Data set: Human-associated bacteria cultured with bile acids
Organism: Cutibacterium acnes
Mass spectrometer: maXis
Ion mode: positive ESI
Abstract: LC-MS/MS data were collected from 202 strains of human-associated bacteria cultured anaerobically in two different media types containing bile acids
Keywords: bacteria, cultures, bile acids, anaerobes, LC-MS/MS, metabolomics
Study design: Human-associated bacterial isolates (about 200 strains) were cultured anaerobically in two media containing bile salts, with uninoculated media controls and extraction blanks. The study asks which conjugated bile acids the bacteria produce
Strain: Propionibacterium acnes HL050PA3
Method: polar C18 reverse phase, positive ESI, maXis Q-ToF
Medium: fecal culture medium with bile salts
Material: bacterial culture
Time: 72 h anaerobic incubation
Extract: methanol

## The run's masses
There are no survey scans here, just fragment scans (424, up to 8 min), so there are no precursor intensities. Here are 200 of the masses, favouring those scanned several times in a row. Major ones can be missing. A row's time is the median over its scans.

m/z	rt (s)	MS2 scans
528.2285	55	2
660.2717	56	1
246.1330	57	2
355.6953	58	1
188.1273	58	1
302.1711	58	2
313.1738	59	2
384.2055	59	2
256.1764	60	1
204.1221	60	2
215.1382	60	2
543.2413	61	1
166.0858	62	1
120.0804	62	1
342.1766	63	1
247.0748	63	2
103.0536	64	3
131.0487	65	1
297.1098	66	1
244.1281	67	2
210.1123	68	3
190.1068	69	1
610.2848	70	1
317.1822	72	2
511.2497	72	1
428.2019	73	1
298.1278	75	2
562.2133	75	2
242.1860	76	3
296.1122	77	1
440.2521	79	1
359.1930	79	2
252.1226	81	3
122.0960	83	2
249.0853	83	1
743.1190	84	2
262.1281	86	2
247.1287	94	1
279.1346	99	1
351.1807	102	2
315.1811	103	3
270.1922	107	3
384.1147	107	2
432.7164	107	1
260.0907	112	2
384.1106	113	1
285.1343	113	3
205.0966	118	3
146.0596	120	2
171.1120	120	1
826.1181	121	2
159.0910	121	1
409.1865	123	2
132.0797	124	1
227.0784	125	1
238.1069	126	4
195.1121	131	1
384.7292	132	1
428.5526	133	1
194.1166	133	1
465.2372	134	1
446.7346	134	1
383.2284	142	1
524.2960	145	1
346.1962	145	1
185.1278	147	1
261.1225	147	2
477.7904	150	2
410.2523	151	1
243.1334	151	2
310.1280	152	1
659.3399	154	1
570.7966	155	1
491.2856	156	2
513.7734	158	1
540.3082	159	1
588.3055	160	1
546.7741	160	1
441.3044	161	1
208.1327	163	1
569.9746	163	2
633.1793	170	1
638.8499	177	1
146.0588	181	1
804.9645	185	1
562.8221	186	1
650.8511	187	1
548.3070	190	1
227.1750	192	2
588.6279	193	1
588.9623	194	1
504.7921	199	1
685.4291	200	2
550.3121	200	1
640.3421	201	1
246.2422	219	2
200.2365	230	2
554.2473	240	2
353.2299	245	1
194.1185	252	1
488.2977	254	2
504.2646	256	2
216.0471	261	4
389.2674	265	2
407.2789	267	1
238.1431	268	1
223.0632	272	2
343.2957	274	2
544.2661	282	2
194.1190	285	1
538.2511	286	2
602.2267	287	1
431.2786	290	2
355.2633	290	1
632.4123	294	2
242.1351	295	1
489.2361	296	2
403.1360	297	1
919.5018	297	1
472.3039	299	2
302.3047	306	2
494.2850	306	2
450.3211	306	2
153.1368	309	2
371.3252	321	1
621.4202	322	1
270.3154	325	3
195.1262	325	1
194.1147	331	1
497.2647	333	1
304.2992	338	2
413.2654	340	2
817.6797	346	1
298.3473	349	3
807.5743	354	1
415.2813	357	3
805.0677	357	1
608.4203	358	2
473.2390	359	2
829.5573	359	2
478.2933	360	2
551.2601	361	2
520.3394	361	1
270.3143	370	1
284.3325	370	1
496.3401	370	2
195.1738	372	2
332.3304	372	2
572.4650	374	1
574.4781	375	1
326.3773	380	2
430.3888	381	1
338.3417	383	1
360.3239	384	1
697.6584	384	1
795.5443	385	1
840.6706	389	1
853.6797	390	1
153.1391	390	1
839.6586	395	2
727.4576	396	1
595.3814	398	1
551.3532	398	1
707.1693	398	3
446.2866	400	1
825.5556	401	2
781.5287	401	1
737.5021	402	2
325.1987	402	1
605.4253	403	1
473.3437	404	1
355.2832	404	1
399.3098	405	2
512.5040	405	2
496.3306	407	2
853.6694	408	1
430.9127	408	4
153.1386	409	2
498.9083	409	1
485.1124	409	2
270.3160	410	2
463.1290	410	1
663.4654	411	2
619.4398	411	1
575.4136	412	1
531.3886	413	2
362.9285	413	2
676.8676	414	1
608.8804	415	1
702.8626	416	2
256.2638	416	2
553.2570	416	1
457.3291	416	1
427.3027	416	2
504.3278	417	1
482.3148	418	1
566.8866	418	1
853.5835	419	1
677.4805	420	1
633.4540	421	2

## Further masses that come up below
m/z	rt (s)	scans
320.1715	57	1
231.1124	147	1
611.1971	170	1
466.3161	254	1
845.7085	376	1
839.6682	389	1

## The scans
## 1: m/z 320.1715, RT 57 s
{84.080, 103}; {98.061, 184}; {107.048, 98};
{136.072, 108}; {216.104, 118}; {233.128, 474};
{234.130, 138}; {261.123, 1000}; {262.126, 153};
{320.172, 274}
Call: [M+H]+ of C15H21N5O3; a weak lead is N=C(N)NCCCC1NC(=O)C(Cc2ccc(O)cc2)NC1=O or something close to it.
Peak formulas, by exact mass:
84.080 C5H10N+
107.048 C7H7O+
233.128 C13H17N2O2+ (C2H5N3O lost)
261.123 C14H17N2O3+ (CH5N3 lost)
320.172 C15H22N5O3+ precursor

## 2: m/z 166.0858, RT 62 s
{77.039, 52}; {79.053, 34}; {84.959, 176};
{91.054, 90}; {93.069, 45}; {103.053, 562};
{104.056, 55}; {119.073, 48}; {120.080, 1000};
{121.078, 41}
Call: Formula C9H11NO2, ion [M+H]+. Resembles Phenylalanine (NC(Cc1ccccc1)C(=O)O) but not peak for peak; possibly an isomer.
Peak formulas, by exact mass:
79.053 C6H7+ (C3H5NO2 lost)
91.054 C7H7+ (C2H5NO2 lost)
93.069 C7H9+ (C2H3NO2 lost)
103.053 C8H7+ (CH5NO2 lost)
120.080 C8H10N+ (CH2O2 lost)

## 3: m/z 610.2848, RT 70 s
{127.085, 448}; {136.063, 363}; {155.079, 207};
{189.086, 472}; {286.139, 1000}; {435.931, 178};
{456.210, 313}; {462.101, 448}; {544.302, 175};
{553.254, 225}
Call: [M+H]+ of C26H39N7O10; a weak lead is NCC(=O)N1CCCC1C(=O)N1CC(O)CC1C(=O)NCC(=O)N1CCCC1C(=O)N1CC(O)CC1C(=O)NCC(=O)O or something close to it. A better scan would help confirm this.
Peak formulas, by exact mass:
136.063 C7H8N2O+•
155.079 C5H9N5O+•
189.086 C7H13N2O4+
456.210 C24H30N3O6+ (C2H10N4O4 lost)

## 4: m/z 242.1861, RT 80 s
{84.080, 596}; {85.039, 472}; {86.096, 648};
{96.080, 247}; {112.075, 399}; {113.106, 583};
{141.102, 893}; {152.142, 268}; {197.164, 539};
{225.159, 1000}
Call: C12H24N3O2+; most likely C12H23N3O2 as [M+H]+. No structure assigned.
Peak formulas, by exact mass:
84.080 C5H10N+ (C7H14N2O2 lost)
85.039 C3H5N2O+ (C9H19NO lost)
86.096 C5H12N+ (C7H12N2O2 lost)
96.080 C6H10N+ (C6H14N2O2 lost)
112.075 C6H10NO+ (C6H14N2O lost)
113.106 C6H13N2+ (C6H11NO2 lost)
141.102 C7H13N2O+ (C5H11NO lost)
152.142 C10H18N+ (C2H6N2O2 lost)
197.164 C11H21N2O+ (CH3NO lost)
225.159 C12H21N2O2+ (NH3 lost)
Candidates for C12H23N3O2 [M+H]+, with the chance of each:
3-(4-aminobutyl)-6-(2-methylpropyl)piperazine-2,5-dione, CC(C)CC1NC(=O)C(CCCCN)NC1=O, p=0.34
3-(4-aminobutyl)-6-[(2S)-butan-2-yl]piperazine-2,5-dione, CCC(C)C1NC(=O)C(CCCCN)NC1=O (in silico), p=0.12
none of these, p=0.54

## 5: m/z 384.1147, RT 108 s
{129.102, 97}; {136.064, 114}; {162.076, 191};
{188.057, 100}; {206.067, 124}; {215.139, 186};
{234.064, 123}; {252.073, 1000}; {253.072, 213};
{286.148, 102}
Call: S-N6-succinyladenosine, O=C(O)CC(Nc1ncnc2c1ncn2C1OC(CO)C(O)C1O)C(=O)O; C14H17N5O8, [M+H]+. No standard was run.
Peak formulas, by exact mass:
129.102 C6H13N2O+
188.057 C8H6N5O+ (C6H12O7 lost)
206.067 C8H8N5O2+ (C6H10O6 lost)
253.072 C13H9N4O2+
Candidates for C14H17N5O8 [M+H]+, with the chance of each:
S-N6-succinyladenosine, O=C(O)CC(Nc1ncnc2c1ncn2C1OC(CO)C(O)C1O)C(=O)O, p=0.94
none of these, p=0.06

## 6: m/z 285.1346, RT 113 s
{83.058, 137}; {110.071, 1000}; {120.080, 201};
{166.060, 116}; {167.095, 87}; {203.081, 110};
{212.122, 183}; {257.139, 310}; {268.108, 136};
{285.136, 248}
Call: C15H17N4O2+; most likely C15H16N4O2 as [M+H]+. No structure assigned.
Peak formulas, by exact mass:
110.071 C5H8N3+ (C10H9NO2 lost)
120.080 C8H10N+ (C7H7N3O2 lost)
166.060 C7H8N3O2+ (C8H9N lost)
203.081 C11H11N2O2+ (C4H6N2 lost)
257.139 C14H17N4O+ (CO lost)
268.108 C15H14N3O2+ (NH3 lost)
285.136 C15H17N4O2+ precursor
Candidates for C15H16N4O2 [M+H]+, with the chance of each:
CYCLO(-HIS-PHE), O=C1NC(Cc2cnc[nH]2)C(=O)NC1Cc1ccccc1, p=0.40
none of these, p=0.60

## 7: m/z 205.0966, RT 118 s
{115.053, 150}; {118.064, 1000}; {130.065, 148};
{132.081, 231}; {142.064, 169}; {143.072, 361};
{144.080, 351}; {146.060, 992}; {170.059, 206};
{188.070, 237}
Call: Tryptophan, C11H12N2O2, [M+H]+, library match (level 2). SMILES NC(Cc1c[nH]c2ccccc12)C(=O)O.
Peak formulas, by exact mass:
115.053 C9H7+ (C2H6N2O2 lost)
118.064 C8H8N+ (piece *c1c[nH]c2ccccc12)
130.065 C9H8N+ indolylmethyl (quinolinium)
132.081 C9H10N+ (piece *Cc1c[nH]c2ccccc12)
142.064 C10H8N+ (CH5NO2 lost)
143.072 C10H9N+•
144.080 C10H10N+ (CH3NO2 lost)
146.060 C9H8NO+ (C2H5NO lost)
170.059 C11H8NO+ (H2O + NH3 lost)
188.070 C11H10NO2+ (NH3 lost)

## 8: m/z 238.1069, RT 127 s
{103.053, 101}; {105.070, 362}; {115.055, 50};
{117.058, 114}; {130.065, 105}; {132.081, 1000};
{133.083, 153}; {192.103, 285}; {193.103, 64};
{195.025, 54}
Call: C12H16NO4+; most likely C12H15NO4 as [M+H]+. No structure assigned. A better scan would help confirm this.
Peak formulas, by exact mass:
103.053 C8H7+ (C4H9NO4 lost)
105.070 C8H9+ (C4H7NO4 lost)
130.065 C9H8N+ (C3H8O4 lost)
132.081 C9H10N+ (C3H6O4 lost)
Candidates for C12H15NO4 [M+H]+, with the chance of each:
2-[(2-methoxyacetyl)amino]-3-phenylpropanoic acid, COCC(=O)NC(Cc1ccccc1)C(=O)O, p=0.12
N-lactoyl-phenylalanine, CC(O)C(=O)NC(Cc1ccccc1)C(=O)O, p=0.05
none of these, p=0.83

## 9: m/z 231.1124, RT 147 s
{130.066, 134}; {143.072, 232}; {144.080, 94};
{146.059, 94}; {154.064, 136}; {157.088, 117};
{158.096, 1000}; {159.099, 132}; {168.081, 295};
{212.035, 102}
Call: Tentative: Tetrahydroharman-3-carboxylic acid (C13H14N2O2, [M+H]+), CC1NC(C(=O)O)Cc2c1[nH]c1ccccc21, or a close isomer.
Peak formulas, by exact mass:
143.072 C10H9N+•
144.080 C10H10N+ (C3H5NO2 lost)
146.059 C9H8NO+ (C4H7NO lost)
154.064 C11H8N+ (C2H7NO2 lost)
157.088 C11H11N+•
158.096 C11H12N+ (C2H3NO2 lost)
168.081 C12H10N+ (CH5NO2 lost)

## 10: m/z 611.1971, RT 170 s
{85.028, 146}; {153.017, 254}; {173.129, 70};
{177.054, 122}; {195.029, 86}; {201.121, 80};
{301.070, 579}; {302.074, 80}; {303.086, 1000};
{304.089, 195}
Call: C28H34O15, [M+H]+: Hesperidin or an isomer (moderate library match). COc1ccc(C2CC(=O)c3c(O)cc(OC4OC(COC5OC(C)C(O)C(O)C5O)C(O)C(O)C4O)cc3O2)cc1O Ambiguous: Neohesperidin (COc1ccc(C2CC(=O)c3c(O)cc(OC4OC(CO)C(O)C(O)C4OC4OC(C)C(O)C(O)C4O)cc3O2)cc1O) fits too.
Peak formulas, by exact mass:
85.028 C4H5O2+
153.017 C7H5O4+
177.054 C10H9O3+
195.029 C9H7O5+
301.070 C16H13O6+
303.086 C16H15O6+

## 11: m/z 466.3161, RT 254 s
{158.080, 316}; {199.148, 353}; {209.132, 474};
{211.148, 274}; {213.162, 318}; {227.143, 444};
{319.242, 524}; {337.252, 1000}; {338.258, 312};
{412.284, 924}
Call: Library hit: glycocholic acid; C26H43NO6; [M+H]+; CC(CCC(O)=NCC(=O)O)C1CCC2C3C(O)CC4CC(O)CCC4(C)C3CC(O)C12C.
Peak formulas, by exact mass:
158.080 C7H12NO3+ (piece *C(C)CCC(O)=NCC(=O)O)
199.148 C15H19+
209.132 C16H17+
213.162 C16H21+
227.143 C16H19O+
337.252 C24H33O+
412.284 C26H38NO3+ (3 H2O lost)

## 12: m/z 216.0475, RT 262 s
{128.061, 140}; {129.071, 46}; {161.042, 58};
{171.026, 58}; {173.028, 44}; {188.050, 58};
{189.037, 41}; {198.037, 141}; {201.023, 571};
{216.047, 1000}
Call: C12H10NOS+; most likely C12H9NOS as [M+H]+. No structure assigned.
Peak formulas, by exact mass:
128.061 C10H8+•
189.037 C11H9OS+ (HCN lost)
198.037 C12H8NS+ (H2O lost)
201.023 C11H7NOS+•
216.047 C12H10NOS+ precursor

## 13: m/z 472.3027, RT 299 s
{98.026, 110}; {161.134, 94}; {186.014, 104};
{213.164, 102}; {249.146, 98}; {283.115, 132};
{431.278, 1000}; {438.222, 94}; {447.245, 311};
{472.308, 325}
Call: [M+Na]+ of C26H43NO5; probably glycodeoxycholic acid, CC(CCC(=O)NCC(=O)O)C1CCC2C3CCC4CC(O)CCC4(C)C3CC(O)C12C or a near isomer. A better scan would help confirm this.
Peak formulas, by exact mass:
431.278 C26H39O5+
Candidates for C26H43NO5 [M+Na]+, with the chance of each:
glycodeoxycholic acid, CC(CCC(=O)NCC(=O)O)C1CCC2C3CCC4CC(O)CCC4(C)C3CC(O)C12C, p=0.28
Glycohyodeoxycholic acid, CC(CCC(=O)NCC(=O)O)C1CCC2C3CC(O)C4CC(O)CCC4(C)C3CCC12C, p=0.04
CC(CCC(=O)O)C1CCC2C3CCC4CC(OC(=O)CN)CCC4(C)C3CC(O)C12C, p=0.04
none of these, p=0.64

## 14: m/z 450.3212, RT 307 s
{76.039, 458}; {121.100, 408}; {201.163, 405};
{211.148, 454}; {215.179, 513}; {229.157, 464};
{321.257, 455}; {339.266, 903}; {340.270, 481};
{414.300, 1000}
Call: Level 3: C26H43NO5 | [M+H]+ | Glycoursodeoxycholic acid or isomer | CC(CCC(=O)NCC(=O)O)C1CCC2C3C(O)CC4CC(O)CCC4(C)C3CCC12C Alternative with the same formula: glycodeoxycholic acid (CC(CCC(=O)NCC(=O)O)C1CCC2C3CCC4CC(O)CCC4(C)C3CC(O)C12C).
Peak formulas, by exact mass:
76.039 C2H6NO2+
121.100 C9H13+
201.163 C15H21+
211.148 C16H19+
215.179 C16H23+
229.157 C16H21O+
321.257 C24H33+
339.266 C24H35O+
414.300 C26H40NO3+ (2 H2O lost)

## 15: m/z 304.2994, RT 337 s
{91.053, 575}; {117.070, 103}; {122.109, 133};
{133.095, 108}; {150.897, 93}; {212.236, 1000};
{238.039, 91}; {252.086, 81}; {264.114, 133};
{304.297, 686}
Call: Benzododecinium, CCCCCCCCCCCC[N+](C)(C)Cc1ccccc1 or a close isomer (C21H38N, [M]+).
Peak formulas, by exact mass:
91.053 C7H7+
117.070 C9H9+
212.236 C14H30N+ (C7H8 lost)
304.297 C21H38N+ precursor

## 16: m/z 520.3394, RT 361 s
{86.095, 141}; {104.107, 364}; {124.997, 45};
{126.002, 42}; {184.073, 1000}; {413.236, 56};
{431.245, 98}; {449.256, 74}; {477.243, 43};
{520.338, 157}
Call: [M+H]+ of LPC 18:2, C26H50NO7P (rule-based lipid annotation).
Peak formulas, by exact mass:
86.095 C5H12N+
104.107 C5H14NO+
184.073 C5H15NO4P+
520.338 C26H51NO7P+ precursor

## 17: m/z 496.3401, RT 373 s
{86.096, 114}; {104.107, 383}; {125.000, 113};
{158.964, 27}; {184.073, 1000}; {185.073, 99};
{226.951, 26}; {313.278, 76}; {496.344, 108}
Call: Level 3: LPC 16:0 | C24H50NO7P | [M+H]+.
Peak formulas, by exact mass:
86.096 C5H12N+
104.107 C5H14NO+
125.000 C2H6O4P+
184.073 C5H15NO4P+

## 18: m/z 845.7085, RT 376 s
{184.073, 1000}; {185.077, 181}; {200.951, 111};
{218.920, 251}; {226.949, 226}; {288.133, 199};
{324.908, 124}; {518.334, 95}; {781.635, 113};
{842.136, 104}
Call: Probably PC O-40:2, C48H94NO7P, as [M+NH4]+.
Peak formulas, by exact mass:
184.073 C5H15NO4P+
288.133 C13H23NO4P+

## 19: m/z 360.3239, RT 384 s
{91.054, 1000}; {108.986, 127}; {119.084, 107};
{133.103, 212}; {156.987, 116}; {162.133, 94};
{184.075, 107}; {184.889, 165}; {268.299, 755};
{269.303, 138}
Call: Probably FA 22:1 amide, C22H43NO, as [M+Na]+. Another ion of the same compound would help confirm this.
Peak formulas, by exact mass:
91.054 C7H7+
268.299 C18H38N+ (C4H5NaO lost)

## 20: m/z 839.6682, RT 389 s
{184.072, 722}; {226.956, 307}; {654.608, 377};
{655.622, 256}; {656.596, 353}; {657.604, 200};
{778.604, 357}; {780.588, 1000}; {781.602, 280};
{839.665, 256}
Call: A weak lead: PC O-40:5, C48H88NO7P, [M+NH4]+. A better scan would help confirm this.
Peak formulas, by exact mass:
184.072 C5H15NO4P+
656.596 C43H78NO3+ (C5H14NO4P lost)
778.604 C46H85NO6P+ (C2H7NO lost)
780.588 C45H83NO7P+ (C3H9N lost)
839.665 C48H92N2O7P+ precursor

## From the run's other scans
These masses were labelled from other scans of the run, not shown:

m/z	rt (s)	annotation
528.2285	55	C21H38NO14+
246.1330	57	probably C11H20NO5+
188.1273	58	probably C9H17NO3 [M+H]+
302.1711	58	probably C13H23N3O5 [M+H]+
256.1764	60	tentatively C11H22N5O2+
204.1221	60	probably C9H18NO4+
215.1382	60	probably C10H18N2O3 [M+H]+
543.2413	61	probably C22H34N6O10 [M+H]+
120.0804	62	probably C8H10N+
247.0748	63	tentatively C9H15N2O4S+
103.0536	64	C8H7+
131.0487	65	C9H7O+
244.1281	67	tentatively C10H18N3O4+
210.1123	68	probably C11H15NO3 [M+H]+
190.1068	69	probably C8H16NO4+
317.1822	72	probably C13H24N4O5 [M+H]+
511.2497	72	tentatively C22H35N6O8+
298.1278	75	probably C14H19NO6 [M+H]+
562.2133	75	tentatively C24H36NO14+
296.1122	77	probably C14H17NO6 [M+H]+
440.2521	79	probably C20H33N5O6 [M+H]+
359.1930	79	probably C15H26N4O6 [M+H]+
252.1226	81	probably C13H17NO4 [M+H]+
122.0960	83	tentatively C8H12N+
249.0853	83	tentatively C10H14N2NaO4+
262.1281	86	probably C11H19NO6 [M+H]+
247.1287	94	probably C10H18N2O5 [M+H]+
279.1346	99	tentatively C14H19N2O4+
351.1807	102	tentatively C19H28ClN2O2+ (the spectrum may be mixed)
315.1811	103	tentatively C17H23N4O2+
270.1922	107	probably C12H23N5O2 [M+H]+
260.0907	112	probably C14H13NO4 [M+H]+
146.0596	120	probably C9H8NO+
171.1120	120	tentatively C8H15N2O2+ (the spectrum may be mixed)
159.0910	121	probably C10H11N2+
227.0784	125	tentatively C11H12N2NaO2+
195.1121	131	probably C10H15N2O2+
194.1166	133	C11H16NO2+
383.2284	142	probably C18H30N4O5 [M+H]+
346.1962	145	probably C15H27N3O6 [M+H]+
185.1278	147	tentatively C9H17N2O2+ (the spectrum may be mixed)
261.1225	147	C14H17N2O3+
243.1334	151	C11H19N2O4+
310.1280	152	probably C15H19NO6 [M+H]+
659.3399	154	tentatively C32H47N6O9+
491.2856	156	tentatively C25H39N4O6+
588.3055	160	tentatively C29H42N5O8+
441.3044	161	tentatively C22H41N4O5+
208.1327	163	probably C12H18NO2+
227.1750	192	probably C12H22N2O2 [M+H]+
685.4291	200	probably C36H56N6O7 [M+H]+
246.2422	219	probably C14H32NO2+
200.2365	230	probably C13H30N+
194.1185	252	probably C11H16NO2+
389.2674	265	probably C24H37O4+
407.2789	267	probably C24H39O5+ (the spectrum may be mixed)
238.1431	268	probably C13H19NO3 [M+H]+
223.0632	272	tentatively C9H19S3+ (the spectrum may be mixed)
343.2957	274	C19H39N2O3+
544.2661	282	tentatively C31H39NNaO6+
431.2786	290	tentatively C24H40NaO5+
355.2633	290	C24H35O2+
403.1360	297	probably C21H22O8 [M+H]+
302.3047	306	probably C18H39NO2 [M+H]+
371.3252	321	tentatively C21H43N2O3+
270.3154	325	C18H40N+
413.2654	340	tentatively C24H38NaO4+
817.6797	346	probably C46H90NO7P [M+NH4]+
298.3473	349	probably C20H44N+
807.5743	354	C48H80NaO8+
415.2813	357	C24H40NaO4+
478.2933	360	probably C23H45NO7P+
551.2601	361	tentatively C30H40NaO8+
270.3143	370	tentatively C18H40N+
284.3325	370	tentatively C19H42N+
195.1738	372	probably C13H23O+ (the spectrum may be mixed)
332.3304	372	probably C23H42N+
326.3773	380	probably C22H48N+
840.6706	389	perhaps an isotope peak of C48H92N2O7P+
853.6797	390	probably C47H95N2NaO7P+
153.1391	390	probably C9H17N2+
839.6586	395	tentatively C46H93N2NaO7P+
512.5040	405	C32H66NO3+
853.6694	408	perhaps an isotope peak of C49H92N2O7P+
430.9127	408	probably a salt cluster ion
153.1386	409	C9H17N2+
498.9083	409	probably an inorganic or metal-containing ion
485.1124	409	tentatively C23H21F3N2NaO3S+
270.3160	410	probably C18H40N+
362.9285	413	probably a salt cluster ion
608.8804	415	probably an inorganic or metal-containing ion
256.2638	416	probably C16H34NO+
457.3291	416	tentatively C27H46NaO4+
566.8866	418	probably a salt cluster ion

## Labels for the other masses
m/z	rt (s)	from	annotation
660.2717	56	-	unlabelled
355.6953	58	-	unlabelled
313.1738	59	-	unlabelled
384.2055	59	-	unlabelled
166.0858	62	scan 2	tentatively Phenylalanine or an isomer, C9H11NO2 [M+H]+
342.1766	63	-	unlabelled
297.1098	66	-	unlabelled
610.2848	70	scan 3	tentatively NCC(=O)N1CCCC1C(=O)N1CC(O)CC1C(=O)NCC(=O)N1CCCC1C(=O)N1CC(O)CC1C(=O)NCC(=O)O or an isomer, C26H39N7O10 [M+H]+
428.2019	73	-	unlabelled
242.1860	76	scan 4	probably C12H23N3O2 [M+H]+
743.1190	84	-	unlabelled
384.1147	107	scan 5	S-N6-succinyladenosine, C14H17N5O8 [M+H]+
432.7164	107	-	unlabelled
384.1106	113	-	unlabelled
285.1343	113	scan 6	probably C15H16N4O2 [M+H]+
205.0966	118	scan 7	putatively Tryptophan, C11H12N2O2 [M+H]+
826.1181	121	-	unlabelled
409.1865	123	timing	probably [2M+H]+ of the molecule that gives 205.0966 (putatively Tryptophan)
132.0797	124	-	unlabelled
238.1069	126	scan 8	probably C12H15NO4 [M+H]+
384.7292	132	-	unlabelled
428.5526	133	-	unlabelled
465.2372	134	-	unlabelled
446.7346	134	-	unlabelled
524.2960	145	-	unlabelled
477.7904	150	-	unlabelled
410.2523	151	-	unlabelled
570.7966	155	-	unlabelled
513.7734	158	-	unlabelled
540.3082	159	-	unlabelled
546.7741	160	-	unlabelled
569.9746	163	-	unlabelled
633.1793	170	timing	probably [M+Na]+ of the molecule that gives 611.1971 (tentatively Hesperidin or an isomer)
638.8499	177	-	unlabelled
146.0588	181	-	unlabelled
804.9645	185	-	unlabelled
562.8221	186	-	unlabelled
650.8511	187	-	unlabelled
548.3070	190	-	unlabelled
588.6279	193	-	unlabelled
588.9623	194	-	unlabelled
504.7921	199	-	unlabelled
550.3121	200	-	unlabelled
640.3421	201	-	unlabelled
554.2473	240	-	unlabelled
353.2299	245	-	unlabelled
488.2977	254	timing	probably [M+Na]+ of the molecule that gives 466.3161 (putatively glycocholic acid)
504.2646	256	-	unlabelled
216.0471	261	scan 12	probably C12H9NOS [M+H]+
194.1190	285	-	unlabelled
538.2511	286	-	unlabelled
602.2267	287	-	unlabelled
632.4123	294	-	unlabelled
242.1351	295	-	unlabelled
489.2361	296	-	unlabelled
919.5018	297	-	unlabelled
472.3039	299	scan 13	likely glycodeoxycholic acid or an isomer, C26H43NO5 [M+Na]+
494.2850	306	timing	probably [M+2Na-H]+ of the molecule that gives 450.3211 (tentatively Glycoursodeoxycholic acid or an isomer)
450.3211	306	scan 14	tentatively Glycoursodeoxycholic acid or an isomer, C26H43NO5 [M+H]+
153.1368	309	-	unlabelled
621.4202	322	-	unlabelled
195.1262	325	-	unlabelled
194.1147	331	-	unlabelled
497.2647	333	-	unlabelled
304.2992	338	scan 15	Benzododecinium or an isomer, C21H38N [M]+, usually a lab contaminant
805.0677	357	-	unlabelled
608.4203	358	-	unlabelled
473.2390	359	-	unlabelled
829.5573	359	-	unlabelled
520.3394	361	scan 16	LPC 18:2, C26H50NO7P [M+H]+
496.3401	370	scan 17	LPC 16:0, C24H50NO7P [M+H]+
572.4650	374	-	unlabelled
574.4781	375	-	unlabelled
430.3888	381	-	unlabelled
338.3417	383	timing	probably [M+H]+ of the molecule that gives 360.3239 (likely FA 22:1 amide), usually a lab contaminant
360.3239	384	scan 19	likely FA 22:1 amide, C22H43NO [M+Na]+, usually a lab contaminant
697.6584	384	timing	probably [2M+Na]+ of the molecule that gives 360.3239 (likely FA 22:1 amide), usually a lab contaminant
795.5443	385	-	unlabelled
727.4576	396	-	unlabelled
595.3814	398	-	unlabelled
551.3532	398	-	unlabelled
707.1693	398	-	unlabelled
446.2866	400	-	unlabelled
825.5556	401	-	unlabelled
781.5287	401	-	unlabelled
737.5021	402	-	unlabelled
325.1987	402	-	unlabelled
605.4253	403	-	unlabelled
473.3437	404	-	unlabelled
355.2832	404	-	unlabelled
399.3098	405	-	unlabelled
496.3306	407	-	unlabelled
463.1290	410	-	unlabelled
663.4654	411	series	likely a PEG-type polymer or detergent, in a series with steps of C2H4O
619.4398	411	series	likely a PEG-type polymer or detergent, in a series with steps of C2H4O
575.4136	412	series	likely a PEG-type polymer or detergent, in a series with steps of C2H4O
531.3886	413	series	likely a PEG-type polymer or detergent, in a series with steps of C2H4O
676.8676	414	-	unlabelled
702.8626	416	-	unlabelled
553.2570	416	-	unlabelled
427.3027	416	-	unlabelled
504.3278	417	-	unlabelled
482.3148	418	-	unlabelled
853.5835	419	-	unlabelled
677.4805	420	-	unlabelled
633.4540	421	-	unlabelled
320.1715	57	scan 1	tentatively N=C(N)NCCCC1NC(=O)C(Cc2ccc(O)cc2)NC1=O or an isomer, C15H21N5O3 [M+H]+
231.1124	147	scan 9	tentatively Tetrahydroharman-3-carboxylic acid or an isomer, C13H14N2O2 [M+H]+
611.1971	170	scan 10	tentatively Hesperidin or an isomer, C28H34O15 [M+H]+
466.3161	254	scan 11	putatively glycocholic acid, C26H43NO6 [M+H]+
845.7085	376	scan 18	likely PC O-40:2, C48H94NO7P [M+NH4]+
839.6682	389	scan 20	tentatively PC O-40:5, C48H88NO7P [M+NH4]+

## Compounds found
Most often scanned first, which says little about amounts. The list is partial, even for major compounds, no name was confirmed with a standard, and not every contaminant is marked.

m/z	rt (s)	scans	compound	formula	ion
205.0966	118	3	putatively Tryptophan	C11H12N2O2	[M+H]+
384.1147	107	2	S-N6-succinyladenosine	C14H17N5O8	[M+H]+
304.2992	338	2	Benzododecinium or an isomer, usually a lab contaminant	C21H38N	[M]+
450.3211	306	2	tentatively Glycoursodeoxycholic acid or an isomer	C26H43NO5	[M+H]+
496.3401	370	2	LPC 16:0	C24H50NO7P	[M+H]+
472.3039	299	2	likely glycodeoxycholic acid or an isomer	C26H43NO5	[M+Na]+
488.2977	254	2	putatively glycocholic acid	C26H43NO6	probably [M+Na]+
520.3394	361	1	LPC 18:2	C26H50NO7P	[M+H]+
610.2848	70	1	tentatively NCC(=O)N1CCCC1C(=O)N1CC(O)CC1C(=O)NCC(=O)N1CCCC1C(=O)N1CC(O)CC1C(=O)NCC(=O)O or an isomer	C26H39N7O10	[M+H]+
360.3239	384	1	likely FA 22:1 amide, usually a lab contaminant	C22H43NO	[M+Na]+
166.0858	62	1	tentatively Phenylalanine or an isomer	C9H11NO2	[M+H]+
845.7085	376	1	likely PC O-40:2	C48H94NO7P	[M+NH4]+
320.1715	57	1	tentatively N=C(N)NCCCC1NC(=O)C(Cc2ccc(O)cc2)NC1=O or an isomer	C15H21N5O3	[M+H]+
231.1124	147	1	tentatively Tetrahydroharman-3-carboxylic acid or an isomer	C13H14N2O2	[M+H]+
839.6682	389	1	tentatively PC O-40:5	C48H88NO7P	[M+NH4]+
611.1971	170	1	tentatively Hesperidin or an isomer	C28H34O15	[M+H]+